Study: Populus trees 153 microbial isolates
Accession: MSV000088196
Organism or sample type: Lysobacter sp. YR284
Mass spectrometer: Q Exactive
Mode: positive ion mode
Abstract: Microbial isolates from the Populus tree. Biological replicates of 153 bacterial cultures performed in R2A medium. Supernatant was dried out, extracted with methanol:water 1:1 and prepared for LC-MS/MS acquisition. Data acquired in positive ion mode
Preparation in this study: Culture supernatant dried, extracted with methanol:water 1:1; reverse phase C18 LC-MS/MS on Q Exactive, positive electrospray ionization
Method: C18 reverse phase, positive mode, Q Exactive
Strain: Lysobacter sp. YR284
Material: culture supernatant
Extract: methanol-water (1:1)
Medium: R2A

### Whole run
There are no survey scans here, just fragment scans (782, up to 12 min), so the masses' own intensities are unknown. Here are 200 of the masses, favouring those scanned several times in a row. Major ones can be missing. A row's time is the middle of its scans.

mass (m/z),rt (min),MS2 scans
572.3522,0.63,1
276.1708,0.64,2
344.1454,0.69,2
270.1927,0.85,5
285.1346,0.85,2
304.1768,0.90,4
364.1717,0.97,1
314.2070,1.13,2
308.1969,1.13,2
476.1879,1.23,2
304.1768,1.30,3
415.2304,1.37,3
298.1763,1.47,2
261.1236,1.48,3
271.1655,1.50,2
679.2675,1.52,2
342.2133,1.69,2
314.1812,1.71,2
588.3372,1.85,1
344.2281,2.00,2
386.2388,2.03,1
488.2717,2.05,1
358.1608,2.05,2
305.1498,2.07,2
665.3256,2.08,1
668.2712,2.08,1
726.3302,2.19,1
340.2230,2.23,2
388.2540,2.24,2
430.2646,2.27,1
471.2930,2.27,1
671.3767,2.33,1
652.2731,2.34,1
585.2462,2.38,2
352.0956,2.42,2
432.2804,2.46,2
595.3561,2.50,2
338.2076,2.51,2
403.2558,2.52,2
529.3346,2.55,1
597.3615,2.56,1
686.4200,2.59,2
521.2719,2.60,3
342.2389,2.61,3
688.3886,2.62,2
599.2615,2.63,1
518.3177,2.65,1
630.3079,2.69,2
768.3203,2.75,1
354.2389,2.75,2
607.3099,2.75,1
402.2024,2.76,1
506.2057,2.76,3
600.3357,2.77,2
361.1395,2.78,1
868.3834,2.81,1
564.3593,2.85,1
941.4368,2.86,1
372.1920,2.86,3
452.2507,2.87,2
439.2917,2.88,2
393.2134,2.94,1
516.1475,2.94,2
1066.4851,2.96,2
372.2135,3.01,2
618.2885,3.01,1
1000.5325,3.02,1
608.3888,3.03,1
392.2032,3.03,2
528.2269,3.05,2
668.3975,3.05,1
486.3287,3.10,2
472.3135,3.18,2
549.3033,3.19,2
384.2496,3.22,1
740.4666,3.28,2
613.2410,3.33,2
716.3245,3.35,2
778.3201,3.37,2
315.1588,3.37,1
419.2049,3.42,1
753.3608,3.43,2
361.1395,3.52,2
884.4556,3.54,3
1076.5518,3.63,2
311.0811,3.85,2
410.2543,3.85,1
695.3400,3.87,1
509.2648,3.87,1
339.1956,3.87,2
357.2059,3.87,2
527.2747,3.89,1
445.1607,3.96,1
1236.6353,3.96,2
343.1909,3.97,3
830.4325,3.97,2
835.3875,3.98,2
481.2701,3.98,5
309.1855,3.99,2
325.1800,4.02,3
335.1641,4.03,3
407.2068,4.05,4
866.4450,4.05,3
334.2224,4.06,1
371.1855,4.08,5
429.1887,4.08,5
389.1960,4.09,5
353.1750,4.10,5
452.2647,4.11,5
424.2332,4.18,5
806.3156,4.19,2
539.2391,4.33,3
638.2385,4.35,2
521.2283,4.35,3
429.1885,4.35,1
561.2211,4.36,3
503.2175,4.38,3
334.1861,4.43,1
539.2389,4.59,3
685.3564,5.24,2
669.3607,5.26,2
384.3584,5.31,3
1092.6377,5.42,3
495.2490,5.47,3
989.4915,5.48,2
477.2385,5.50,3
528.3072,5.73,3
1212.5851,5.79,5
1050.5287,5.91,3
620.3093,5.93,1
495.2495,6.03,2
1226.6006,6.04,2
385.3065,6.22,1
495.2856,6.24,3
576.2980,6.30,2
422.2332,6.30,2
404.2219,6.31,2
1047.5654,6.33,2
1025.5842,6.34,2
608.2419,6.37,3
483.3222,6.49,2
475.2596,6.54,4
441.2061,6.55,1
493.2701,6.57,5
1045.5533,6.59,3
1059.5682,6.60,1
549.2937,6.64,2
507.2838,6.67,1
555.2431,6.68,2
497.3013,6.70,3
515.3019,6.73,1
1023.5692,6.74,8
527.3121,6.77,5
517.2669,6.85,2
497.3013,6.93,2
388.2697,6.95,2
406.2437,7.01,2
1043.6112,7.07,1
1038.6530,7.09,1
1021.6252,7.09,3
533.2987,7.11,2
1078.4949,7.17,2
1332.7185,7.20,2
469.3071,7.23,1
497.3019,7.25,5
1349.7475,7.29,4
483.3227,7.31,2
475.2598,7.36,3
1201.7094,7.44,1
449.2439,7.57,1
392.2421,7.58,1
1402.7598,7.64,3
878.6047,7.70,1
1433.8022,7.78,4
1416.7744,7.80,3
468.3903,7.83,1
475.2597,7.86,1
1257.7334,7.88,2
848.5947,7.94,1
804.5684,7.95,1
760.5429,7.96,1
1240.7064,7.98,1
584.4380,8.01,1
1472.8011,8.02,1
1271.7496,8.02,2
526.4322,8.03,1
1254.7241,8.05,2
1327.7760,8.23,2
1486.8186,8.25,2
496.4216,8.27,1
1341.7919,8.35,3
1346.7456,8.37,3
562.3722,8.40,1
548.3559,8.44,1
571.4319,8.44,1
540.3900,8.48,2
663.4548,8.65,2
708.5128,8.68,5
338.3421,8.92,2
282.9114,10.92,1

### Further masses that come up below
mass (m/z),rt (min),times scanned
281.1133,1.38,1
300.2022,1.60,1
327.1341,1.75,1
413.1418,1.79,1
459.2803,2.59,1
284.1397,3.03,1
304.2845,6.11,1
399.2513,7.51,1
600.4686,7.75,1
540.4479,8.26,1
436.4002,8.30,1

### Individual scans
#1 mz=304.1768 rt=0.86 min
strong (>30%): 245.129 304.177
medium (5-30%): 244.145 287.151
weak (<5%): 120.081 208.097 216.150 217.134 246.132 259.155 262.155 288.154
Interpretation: Assigned ions: 287.151 C15H19N4O2+, 245.129 C14H17N2O2+, 244.145 C14H18N3O+, 217.134 C13H17N2O+. Likely N=C(N)NCCCC1NC(=O)C(Cc2ccccc2)NC1=O or a close isomer (C15H21N5O2, [M+H]+). Estimated probability 0.74.

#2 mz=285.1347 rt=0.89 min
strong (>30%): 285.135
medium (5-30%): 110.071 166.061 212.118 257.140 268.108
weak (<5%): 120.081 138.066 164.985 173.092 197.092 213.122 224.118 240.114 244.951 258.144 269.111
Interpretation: Peaks explained: 257.140 C14H17N4O+, 212.118 C13H14N3+, 110.071 C5H8N3+. Tentatively CYCLO(-HIS-PHE), O=C1NC(Cc2cnc[nH]2)C(=O)NC1Cc1ccccc1 or a related isomer (C15H16N4O2, [M+H]+). Estimated probability 0.65.

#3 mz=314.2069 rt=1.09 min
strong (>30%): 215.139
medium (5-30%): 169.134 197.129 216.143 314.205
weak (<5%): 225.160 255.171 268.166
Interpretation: Peaks explained: 215.139 C10H19N2O3+, 169.134 C9H17N2O+. Likely Val-Pro-Val, CC(C)C(N)C(=O)N1CCCC1C(=O)NC(C(=O)O)C(C)C or a close isomer (C15H27N3O4, [M+H]+). Estimated probability 0.71.

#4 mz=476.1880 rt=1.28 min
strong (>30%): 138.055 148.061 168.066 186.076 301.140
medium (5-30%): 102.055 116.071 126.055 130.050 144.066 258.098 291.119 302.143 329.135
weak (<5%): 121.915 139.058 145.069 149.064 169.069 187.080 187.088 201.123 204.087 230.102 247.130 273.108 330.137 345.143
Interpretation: Peaks explained: 148.061 C5H10NO4+, 138.055 C7H8NO2+. Putatively (anNAM)-Ae (C19H29N3O11, [M+H]+): CC(=O)NC1C2OCC(O2)C(O)C1OC(C)C(=O)NC(C)C(=O)NC(CCC(=O)O)C(=O)O

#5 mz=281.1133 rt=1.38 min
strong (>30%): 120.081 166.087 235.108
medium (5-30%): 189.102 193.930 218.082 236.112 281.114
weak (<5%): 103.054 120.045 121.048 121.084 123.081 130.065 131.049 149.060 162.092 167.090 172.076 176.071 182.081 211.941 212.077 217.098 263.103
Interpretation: The precursor loses CH2O2 (formic acid (or H2O + CO)) to 235.108. Diagnostic: 120.081 phenylalanine immonium. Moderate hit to Asp-Phe, NC(CC(=O)O)C(O)=NC(Cc1ccccc1)C(=O)O; C13H16N2O5 as [M+H]+. The formula is firmer than the structure.

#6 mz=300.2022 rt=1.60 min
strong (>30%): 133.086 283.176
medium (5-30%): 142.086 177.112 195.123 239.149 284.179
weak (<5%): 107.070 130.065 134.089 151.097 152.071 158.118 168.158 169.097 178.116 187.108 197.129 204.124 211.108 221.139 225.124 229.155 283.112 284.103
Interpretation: Fragments: 283.176 C12H27O7+, 239.149 C10H23O6+, 195.123 C8H19O5+, 133.086 C6H13O3+. Hexaethylene glycol, OCCOCCOCCOCCOCCOCCO; C12H26O7, [M+NH4]+. No standard was run. Estimated probability 0.97.
Ranked candidates for C12H26O7 [M+NH4]+: 0.97 Hexaethylene glycol, OCCOCCOCCOCCOCCOCCO; 0.03 not listed

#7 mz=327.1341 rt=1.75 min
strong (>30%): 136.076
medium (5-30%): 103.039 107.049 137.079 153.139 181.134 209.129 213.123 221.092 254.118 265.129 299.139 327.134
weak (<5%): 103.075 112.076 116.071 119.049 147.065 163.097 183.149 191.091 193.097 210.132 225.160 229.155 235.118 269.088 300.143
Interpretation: Assigned ions: 299.139 C17H19N2O3+, 221.092 C11H13N2O3+, 136.076 C8H10NO+. Tentatively O=C1NC(Cc2ccc(O)cc2)C(=O)NC1Cc1ccc(O)cc1 or a related isomer (C18H18N2O4, [M+H]+). Estimated probability 0.66.

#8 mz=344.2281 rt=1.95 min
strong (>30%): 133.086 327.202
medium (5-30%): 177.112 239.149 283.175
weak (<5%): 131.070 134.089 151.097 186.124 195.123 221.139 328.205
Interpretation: Assigned product ions: 327.202 C14H31O8+, 177.112 C8H17O4+, 133.086 C6H13O3+. heptaethylene glycol, OCCOCCOCCOCCOCCOCCOCCO; C14H30O8, [M+NH4]+. No standard was run. Estimated probability 0.99. Class: Organooxygen compounds.
Ranked candidates for C14H30O8 [M+NH4]+: 0.99 heptaethylene glycol, OCCOCCOCCOCCOCCOCCOCCO; 0.01 not listed

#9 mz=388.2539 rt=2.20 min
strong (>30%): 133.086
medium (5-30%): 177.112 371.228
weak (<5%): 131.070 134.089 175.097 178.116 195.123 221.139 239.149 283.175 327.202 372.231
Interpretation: Octaethylene glycol, OCCOCCOCCOCCOCCOCCOCCOCCO; C16H34O9, [M+NH4]+. No standard was run. Estimated probability 0.92.
Ranked candidates for C16H34O9 [M+NH4]+: 0.92 Octaethylene glycol, OCCOCCOCCOCCOCCOCCOCCOCCO; 0.08 not listed

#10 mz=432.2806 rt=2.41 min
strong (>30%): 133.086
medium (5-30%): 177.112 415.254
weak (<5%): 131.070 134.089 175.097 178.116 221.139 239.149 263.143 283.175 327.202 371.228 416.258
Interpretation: Assigned ions: 415.254 C18H39O10+, 221.139 C10H21O5+, 177.112 C8H17O4+, 133.086 C6H13O3+. Nonaethylene glycol, OCCOCCOCCOCCOCCOCCOCCOCCOCCO; C18H38O10, [M+NH4]+. No standard was run. Estimated probability 0.92.
Ranked candidates for C18H38O10 [M+NH4]+: 0.92 Nonaethylene glycol, OCCOCCOCCOCCOCCOCCOCCOCCOCCO; 0.08 not listed

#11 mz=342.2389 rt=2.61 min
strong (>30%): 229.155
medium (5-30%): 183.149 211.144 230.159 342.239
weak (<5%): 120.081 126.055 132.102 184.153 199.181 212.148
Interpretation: diprotin A, C17H31N3O4, [M+H]+, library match (level 2). SMILES C(C)(CC)C(NC(=O)C1CCCN1C(=O)C(N)C(C)CC)C(=O)O Regioisomers cannot be ruled out by MS2.

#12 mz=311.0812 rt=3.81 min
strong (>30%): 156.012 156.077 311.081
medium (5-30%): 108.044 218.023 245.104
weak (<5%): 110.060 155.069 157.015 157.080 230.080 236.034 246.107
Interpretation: Peaks explained: 245.104 C12H13N4O2+, 156.077 C6H10N3O2+, 156.012 C6H6NO2S+. [M+H]+, C12H14N4O4S, COc1cc(NS(=O)(=O)c2ccc(N)cc2)nc(OC)n1, Sulfadimethoxine [level 2]

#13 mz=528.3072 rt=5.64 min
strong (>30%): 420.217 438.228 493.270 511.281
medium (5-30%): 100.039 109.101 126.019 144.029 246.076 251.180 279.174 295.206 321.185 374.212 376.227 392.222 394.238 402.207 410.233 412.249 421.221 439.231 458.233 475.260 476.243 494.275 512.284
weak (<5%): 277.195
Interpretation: Assigned product ions: 511.281 C29H39N2O6+, 438.228 C26H32NO5+, 420.217 C26H30NO4+. Tentatively Maltophilin, CCC1CC2CC3C4CC=CC(=O)NCCC(O)C5NC(=O)C(=C(O)C=CC4CC(=O)C3C2C1C)C5=O or a related isomer (C29H38N2O6, [M+NH4]+). Estimated probability 0.51.
Ranked candidates for C29H38N2O6 [M+NH4]+: 0.10 Maltophilin, CCC1CC2CC3C4CC=CC(=O)NCCC(O)C5NC(=O)C(=C(O)C=CC4CC(=O)C3C2C1C)C5=O; 0.90 not listed

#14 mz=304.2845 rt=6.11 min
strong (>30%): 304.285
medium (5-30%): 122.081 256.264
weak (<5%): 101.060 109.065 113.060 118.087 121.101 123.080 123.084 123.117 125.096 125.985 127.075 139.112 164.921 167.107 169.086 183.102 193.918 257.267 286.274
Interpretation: Assigned product ions: 256.264 C16H34NO+, 123.080 C8H11O+, 122.081 C4H12NO3+, 113.060 C6H9O2+. Tentatively N,N-bis(2-hydroxyethyl)tridecan-1-amine oxide, CCCCCCCCCCCCC[N+]([O-])(CCO)CCO or a related isomer (C17H37NO3, [M+H]+). Estimated probability 0.63.

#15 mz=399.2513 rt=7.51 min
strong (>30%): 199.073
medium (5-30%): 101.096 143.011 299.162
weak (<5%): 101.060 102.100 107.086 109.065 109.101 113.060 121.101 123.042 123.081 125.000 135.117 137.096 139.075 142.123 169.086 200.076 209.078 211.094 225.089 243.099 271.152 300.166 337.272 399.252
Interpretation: Fragment formulas: 299.162 C12H28O6P+, 199.073 C6H16O5P+, 143.011 C2H8O5P+. Level 3: C18H39O7P | [M+H]+ | Tri(butoxyethyl)phosphate or isomer | CCCCOCCOP(=O)(OCCOCCCC)OCCOCCCC

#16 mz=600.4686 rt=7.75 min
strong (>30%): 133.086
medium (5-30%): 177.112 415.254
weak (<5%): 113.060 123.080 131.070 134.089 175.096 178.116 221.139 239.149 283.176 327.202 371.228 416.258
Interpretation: Peaks explained: 177.112 C8H17O4+, 133.086 C6H13O3+. Likely Polidocanol, CCCCCCCCCCCCOCCOCCOCCOCCOCCOCCOCCOCCOCCO or a close isomer (C30H62O10, [M+NH4]+). Estimated probability 0.76. Class: Organooxygen compounds.

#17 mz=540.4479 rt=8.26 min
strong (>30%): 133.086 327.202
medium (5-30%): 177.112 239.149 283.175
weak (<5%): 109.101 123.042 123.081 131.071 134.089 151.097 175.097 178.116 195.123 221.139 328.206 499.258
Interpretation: Assigned product ions: 327.202 C14H31O8+, 283.175 C12H27O7+, 239.149 C10H23O6+. Tentatively CCCCCCCCCCCCCCOCCOCCOCCOCCOCCOCCOCCO or a related isomer (C28H58O8, [M+NH4]+). Estimated probability 0.51.

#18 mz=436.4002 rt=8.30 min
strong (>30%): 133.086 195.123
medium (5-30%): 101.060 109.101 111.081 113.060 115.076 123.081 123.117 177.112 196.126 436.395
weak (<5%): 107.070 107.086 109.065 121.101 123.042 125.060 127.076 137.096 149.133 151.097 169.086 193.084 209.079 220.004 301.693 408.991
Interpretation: Assigned ions: 195.123 C8H19O5+, 113.060 C6H9O2+. Tentatively 2-[2-[2-(2-hexadecoxyethoxy)ethoxy]ethoxy]ethanol, CCCCCCCCCCCCCCCCOCCOCCOCCOCCO or a related isomer (C24H50O5, [M+NH4]+). Estimated probability 0.67.

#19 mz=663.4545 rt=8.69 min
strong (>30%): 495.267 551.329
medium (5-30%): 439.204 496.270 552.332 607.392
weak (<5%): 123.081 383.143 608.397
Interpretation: Fragment formulas: 551.329 C34H48O4P+, 495.267 C30H40O4P+. [M+H]+ of Tris(2,4-di-tert-butylphenyl)phosphate (C42H63O4P); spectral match. CC(C)(C)c1ccc(OP(=O)(Oc2ccc(C(C)(C)C)cc2C(C)(C)C)Oc2ccc(C(C)(C)C)cc2C(C)(C)C)c(C(C)(C)C)c1

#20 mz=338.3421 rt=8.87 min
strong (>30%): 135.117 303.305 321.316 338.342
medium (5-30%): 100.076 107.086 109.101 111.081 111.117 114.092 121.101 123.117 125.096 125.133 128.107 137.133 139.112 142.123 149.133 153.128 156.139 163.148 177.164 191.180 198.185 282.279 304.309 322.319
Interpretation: The precursor loses H3N (ammonia) to 321.316. Lipid FA 22:1 amide (C22H43NO, [M+H]+), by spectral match.

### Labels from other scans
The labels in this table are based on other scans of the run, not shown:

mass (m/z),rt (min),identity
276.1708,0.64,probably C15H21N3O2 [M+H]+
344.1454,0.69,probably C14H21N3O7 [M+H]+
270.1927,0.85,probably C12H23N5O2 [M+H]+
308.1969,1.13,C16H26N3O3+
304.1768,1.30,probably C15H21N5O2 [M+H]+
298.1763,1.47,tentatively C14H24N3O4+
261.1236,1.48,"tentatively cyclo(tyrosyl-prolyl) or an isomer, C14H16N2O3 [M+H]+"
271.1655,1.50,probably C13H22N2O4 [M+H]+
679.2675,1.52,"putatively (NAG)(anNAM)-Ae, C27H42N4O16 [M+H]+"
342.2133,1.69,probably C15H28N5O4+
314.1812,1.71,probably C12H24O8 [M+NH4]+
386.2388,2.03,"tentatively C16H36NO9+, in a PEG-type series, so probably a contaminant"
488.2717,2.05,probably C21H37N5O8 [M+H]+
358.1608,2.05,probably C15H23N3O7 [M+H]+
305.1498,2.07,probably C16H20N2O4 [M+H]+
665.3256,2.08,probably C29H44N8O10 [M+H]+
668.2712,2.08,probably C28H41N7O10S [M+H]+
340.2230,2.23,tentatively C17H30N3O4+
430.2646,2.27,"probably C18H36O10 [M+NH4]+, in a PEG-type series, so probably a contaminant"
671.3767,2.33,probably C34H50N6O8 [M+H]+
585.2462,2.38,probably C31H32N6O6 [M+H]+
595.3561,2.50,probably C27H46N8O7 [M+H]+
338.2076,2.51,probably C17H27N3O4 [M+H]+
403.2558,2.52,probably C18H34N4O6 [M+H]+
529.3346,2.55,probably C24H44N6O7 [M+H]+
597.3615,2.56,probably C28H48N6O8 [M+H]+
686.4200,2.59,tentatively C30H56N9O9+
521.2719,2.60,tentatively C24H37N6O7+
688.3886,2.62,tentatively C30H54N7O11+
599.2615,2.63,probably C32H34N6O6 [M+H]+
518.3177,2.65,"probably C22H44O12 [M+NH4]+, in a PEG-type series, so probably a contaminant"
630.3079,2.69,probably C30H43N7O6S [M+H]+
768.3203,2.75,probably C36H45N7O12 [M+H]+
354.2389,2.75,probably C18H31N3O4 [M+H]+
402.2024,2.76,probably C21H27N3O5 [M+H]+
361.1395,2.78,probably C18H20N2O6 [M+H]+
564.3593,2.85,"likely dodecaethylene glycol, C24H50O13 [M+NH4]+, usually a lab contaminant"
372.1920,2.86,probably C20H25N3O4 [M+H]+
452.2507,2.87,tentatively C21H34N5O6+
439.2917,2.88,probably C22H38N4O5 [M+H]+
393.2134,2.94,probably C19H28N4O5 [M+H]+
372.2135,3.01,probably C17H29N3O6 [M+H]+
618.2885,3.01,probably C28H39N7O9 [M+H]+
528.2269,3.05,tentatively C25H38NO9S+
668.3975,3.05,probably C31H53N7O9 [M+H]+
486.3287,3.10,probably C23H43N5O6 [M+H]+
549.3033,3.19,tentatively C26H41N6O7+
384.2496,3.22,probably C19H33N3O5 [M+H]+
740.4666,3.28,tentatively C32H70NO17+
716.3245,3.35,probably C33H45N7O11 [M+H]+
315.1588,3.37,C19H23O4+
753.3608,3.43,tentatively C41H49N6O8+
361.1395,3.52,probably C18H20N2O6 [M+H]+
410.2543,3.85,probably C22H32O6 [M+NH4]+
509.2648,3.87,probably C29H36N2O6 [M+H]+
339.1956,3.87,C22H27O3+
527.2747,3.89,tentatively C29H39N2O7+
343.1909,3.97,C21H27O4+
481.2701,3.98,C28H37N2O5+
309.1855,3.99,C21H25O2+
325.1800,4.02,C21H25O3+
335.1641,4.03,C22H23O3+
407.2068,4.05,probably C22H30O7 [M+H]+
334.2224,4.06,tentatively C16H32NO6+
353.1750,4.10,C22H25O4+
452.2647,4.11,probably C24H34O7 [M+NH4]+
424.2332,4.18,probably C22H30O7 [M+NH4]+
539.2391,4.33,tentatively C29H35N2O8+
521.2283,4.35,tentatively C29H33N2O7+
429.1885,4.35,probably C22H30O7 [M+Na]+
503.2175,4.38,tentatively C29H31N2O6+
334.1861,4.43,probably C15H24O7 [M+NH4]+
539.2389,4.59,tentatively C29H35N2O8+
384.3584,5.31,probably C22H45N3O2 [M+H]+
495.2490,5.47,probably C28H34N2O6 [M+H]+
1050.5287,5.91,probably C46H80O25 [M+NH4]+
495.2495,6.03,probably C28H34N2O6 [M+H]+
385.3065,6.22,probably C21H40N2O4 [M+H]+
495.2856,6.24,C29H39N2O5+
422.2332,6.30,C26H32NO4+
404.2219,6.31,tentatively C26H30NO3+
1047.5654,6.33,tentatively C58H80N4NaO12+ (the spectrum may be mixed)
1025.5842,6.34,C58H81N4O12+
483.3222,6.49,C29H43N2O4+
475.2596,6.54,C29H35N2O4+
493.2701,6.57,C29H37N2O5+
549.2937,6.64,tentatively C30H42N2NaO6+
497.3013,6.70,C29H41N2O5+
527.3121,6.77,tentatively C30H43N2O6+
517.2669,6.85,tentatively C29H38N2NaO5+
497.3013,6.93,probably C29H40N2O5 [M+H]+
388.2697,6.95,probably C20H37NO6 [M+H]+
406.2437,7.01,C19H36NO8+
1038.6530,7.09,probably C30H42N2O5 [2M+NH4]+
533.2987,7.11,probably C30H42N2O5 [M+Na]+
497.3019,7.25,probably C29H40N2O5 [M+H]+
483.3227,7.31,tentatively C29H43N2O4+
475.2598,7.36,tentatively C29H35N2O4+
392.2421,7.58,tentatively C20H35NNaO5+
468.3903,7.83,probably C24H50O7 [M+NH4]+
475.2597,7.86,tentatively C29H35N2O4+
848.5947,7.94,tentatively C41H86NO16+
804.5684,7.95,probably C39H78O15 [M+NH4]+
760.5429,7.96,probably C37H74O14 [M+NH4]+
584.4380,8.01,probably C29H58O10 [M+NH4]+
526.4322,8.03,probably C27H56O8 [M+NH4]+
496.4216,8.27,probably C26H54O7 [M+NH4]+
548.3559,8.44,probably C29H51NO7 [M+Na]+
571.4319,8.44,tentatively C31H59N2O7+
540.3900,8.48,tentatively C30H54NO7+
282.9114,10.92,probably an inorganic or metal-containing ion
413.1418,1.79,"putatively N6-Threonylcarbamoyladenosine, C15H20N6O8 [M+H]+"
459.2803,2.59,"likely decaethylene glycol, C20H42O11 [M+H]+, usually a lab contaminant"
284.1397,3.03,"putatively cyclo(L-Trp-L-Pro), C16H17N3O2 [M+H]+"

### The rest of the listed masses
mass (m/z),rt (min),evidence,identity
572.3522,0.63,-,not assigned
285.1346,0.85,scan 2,"tentatively CYCLO(-HIS-PHE) or an isomer, C15H16N4O2 [M+H]+"
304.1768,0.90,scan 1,"likely N=C(N)NCCCC1NC(=O)C(Cc2ccccc2)NC1=O or an isomer, C15H21N5O2 [M+H]+"
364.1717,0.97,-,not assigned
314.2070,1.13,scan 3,"likely Val-Pro-Val or an isomer, C15H27N3O4 [M+H]+"
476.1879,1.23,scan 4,"putatively (anNAM)-Ae, C19H29N3O11 [M+H]+"
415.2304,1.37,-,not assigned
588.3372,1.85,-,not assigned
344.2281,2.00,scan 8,"heptaethylene glycol, C14H30O8 [M+NH4]+, usually a lab contaminant"
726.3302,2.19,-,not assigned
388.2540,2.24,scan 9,"Octaethylene glycol, C16H34O9 [M+NH4]+, usually a lab contaminant"
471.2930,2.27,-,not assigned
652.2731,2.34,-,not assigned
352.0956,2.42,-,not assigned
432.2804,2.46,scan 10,"Nonaethylene glycol, C18H38O10 [M+NH4]+, usually a lab contaminant"
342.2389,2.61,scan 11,"putatively diprotin A or an isomer, C17H31N3O4 [M+H]+"
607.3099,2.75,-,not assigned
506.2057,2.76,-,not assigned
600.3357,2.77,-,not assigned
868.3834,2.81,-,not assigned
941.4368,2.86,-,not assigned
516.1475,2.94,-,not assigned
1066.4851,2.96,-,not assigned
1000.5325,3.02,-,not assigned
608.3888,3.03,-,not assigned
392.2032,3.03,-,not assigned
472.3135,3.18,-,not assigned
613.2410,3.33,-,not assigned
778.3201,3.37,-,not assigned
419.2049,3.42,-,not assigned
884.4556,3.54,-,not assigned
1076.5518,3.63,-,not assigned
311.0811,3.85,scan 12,"putatively Sulfadimethoxine, C12H14N4O4S [M+H]+, often an added standard"
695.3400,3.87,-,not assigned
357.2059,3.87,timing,probably [M+H-2H2O]+ of the molecule that gives 410.2543 (C22H32O6)
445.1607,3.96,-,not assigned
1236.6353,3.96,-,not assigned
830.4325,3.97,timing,probably [2M+NH4]+ of the molecule that gives 407.2068 (C22H30O7)
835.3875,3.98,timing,probably [2M+Na]+ of the molecule that gives 407.2068 (C22H30O7)
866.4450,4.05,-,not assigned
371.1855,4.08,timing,probably [M+H-2H2O]+ of the molecule that gives 407.2068 (C22H30O7)
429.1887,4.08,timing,probably [M+Na]+ of the molecule that gives 407.2068 (C22H30O7)
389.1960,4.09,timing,probably [M+H-H2O]+ of the molecule that gives 407.2068 (C22H30O7)
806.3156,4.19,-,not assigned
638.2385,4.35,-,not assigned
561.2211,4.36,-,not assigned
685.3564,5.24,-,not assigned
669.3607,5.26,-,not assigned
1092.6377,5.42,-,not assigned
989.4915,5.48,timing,probably [2M+H]+ of the molecule that gives 495.2490 (C28H34N2O6)
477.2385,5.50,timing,probably [M+H-H2O]+ of the molecule that gives 495.2490 (C28H34N2O6)
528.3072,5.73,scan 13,"tentatively Maltophilin or an isomer, C29H38N2O6 [M+NH4]+"
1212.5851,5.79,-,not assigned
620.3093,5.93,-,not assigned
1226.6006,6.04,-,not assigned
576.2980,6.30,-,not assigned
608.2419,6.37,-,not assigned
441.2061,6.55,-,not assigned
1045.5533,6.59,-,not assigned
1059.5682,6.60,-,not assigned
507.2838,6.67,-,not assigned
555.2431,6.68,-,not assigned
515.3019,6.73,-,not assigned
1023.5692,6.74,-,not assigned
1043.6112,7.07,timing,probably [2M+Na]+ of the molecule that gives 533.2987 (C30H42N2O5)
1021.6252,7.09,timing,probably [2M+H]+ of the molecule that gives 533.2987 (C30H42N2O5)
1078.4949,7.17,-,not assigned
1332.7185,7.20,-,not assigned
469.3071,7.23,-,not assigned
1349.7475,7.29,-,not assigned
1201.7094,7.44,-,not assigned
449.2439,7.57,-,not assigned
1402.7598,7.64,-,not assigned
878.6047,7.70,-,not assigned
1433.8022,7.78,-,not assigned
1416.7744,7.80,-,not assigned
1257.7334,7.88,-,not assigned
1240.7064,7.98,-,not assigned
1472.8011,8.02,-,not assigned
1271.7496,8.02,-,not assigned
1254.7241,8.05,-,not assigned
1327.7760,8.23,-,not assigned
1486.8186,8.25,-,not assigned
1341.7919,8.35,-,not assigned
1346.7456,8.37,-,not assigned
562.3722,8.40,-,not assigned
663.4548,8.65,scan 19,"putatively Tris(2,4-di-tert-butylphenyl)phosphate, C42H63O4P [M+H]+, usually a lab contaminant"
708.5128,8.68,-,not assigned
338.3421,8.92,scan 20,"putatively FA 22:1 amide, C22H43NO [M+H]+, usually a lab contaminant"
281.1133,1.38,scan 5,"tentatively Asp-Phe or an isomer, C13H16N2O5 [M+H]+"
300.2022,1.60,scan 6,"Hexaethylene glycol, C12H26O7 [M+NH4]+, usually a lab contaminant"
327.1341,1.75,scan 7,"tentatively O=C1NC(Cc2ccc(O)cc2)C(=O)NC1Cc1ccc(O)cc1 or an isomer, C18H18N2O4 [M+H]+"
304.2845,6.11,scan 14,"tentatively N,N-bis(2-hydroxyethyl)tridecan-1-amine oxide or an isomer, C17H37NO3 [M+H]+, usually a lab contaminant"
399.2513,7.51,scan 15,"tentatively Tri(butoxyethyl)phosphate or an isomer, C18H39O7P [M+H]+, usually a lab contaminant"
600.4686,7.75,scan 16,"likely Polidocanol or an isomer, C30H62O10 [M+NH4]+, usually a lab contaminant"
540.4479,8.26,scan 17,"tentatively CCCCCCCCCCCCCCOCCOCCOCCOCCOCCOCCOCCO or an isomer, C28H58O8 [M+NH4]+, usually a lab contaminant"
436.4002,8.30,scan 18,"tentatively 2-[2-[2-(2-hexadecoxyethoxy)ethoxy]ethoxy]ethanol or an isomer, C24H50O5 [M+NH4]+, usually a lab contaminant"

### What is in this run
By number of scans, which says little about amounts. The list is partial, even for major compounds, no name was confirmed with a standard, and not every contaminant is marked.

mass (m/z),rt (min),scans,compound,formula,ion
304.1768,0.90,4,likely N=C(N)NCCCC1NC(=O)C(Cc2ccccc2)NC1=O or an isomer,C15H21N5O2,[M+H]+
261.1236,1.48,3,tentatively cyclo(tyrosyl-prolyl) or an isomer,C14H16N2O3,[M+H]+
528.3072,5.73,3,tentatively Maltophilin or an isomer,C29H38N2O6,[M+NH4]+
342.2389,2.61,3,putatively diprotin A or an isomer,C17H31N3O4,[M+H]+
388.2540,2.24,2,"Octaethylene glycol, usually a lab contaminant",C16H34O9,[M+NH4]+
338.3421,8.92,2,"putatively FA 22:1 amide, usually a lab contaminant",C22H43NO,[M+H]+
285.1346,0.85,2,tentatively CYCLO(-HIS-PHE) or an isomer,C15H16N4O2,[M+H]+
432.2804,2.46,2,"Nonaethylene glycol, usually a lab contaminant",C18H38O10,[M+NH4]+
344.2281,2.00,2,"heptaethylene glycol, usually a lab contaminant",C14H30O8,[M+NH4]+
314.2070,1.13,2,likely Val-Pro-Val or an isomer,C15H27N3O4,[M+H]+
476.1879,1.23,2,putatively (anNAM)-Ae,C19H29N3O11,[M+H]+
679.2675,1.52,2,putatively (NAG)(anNAM)-Ae,C27H42N4O16,[M+H]+
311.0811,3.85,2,"putatively Sulfadimethoxine, often an added standard",C12H14N4O4S,[M+H]+
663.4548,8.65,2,"putatively Tris(2,4-di-tert-butylphenyl)phosphate, usually a lab contaminant",C42H63O4P,[M+H]+
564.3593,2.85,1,"likely dodecaethylene glycol, usually a lab contaminant",C24H50O13,[M+NH4]+
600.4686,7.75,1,"likely Polidocanol or an isomer, usually a lab contaminant",C30H62O10,[M+NH4]+
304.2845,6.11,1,"tentatively N,N-bis(2-hydroxyethyl)tridecan-1-amine oxide or an isomer, usually a lab contaminant",C17H37NO3,[M+H]+
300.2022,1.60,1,"Hexaethylene glycol, usually a lab contaminant",C12H26O7,[M+NH4]+
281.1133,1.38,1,tentatively Asp-Phe or an isomer,C13H16N2O5,[M+H]+
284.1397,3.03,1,putatively cyclo(L-Trp-L-Pro),C16H17N3O2,[M+H]+
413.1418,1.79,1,putatively N6-Threonylcarbamoyladenosine,C15H20N6O8,[M+H]+
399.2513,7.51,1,"tentatively Tri(butoxyethyl)phosphate or an isomer, usually a lab contaminant",C18H39O7P,[M+H]+
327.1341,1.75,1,tentatively O=C1NC(Cc2ccc(O)cc2)C(=O)NC1Cc1ccc(O)cc1 or an isomer,C18H18N2O4,[M+H]+
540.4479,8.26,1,"tentatively CCCCCCCCCCCCCCOCCOCCOCCOCCOCCOCCOCCO or an isomer, usually a lab contaminant",C28H58O8,[M+NH4]+
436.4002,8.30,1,"tentatively 2-[2-[2-(2-hexadecoxyethoxy)ethoxy]ethoxy]ethanol or an isomer, usually a lab contaminant",C24H50O5,[M+NH4]+
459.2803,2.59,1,"likely decaethylene glycol, usually a lab contaminant",C20H42O11,[M+H]+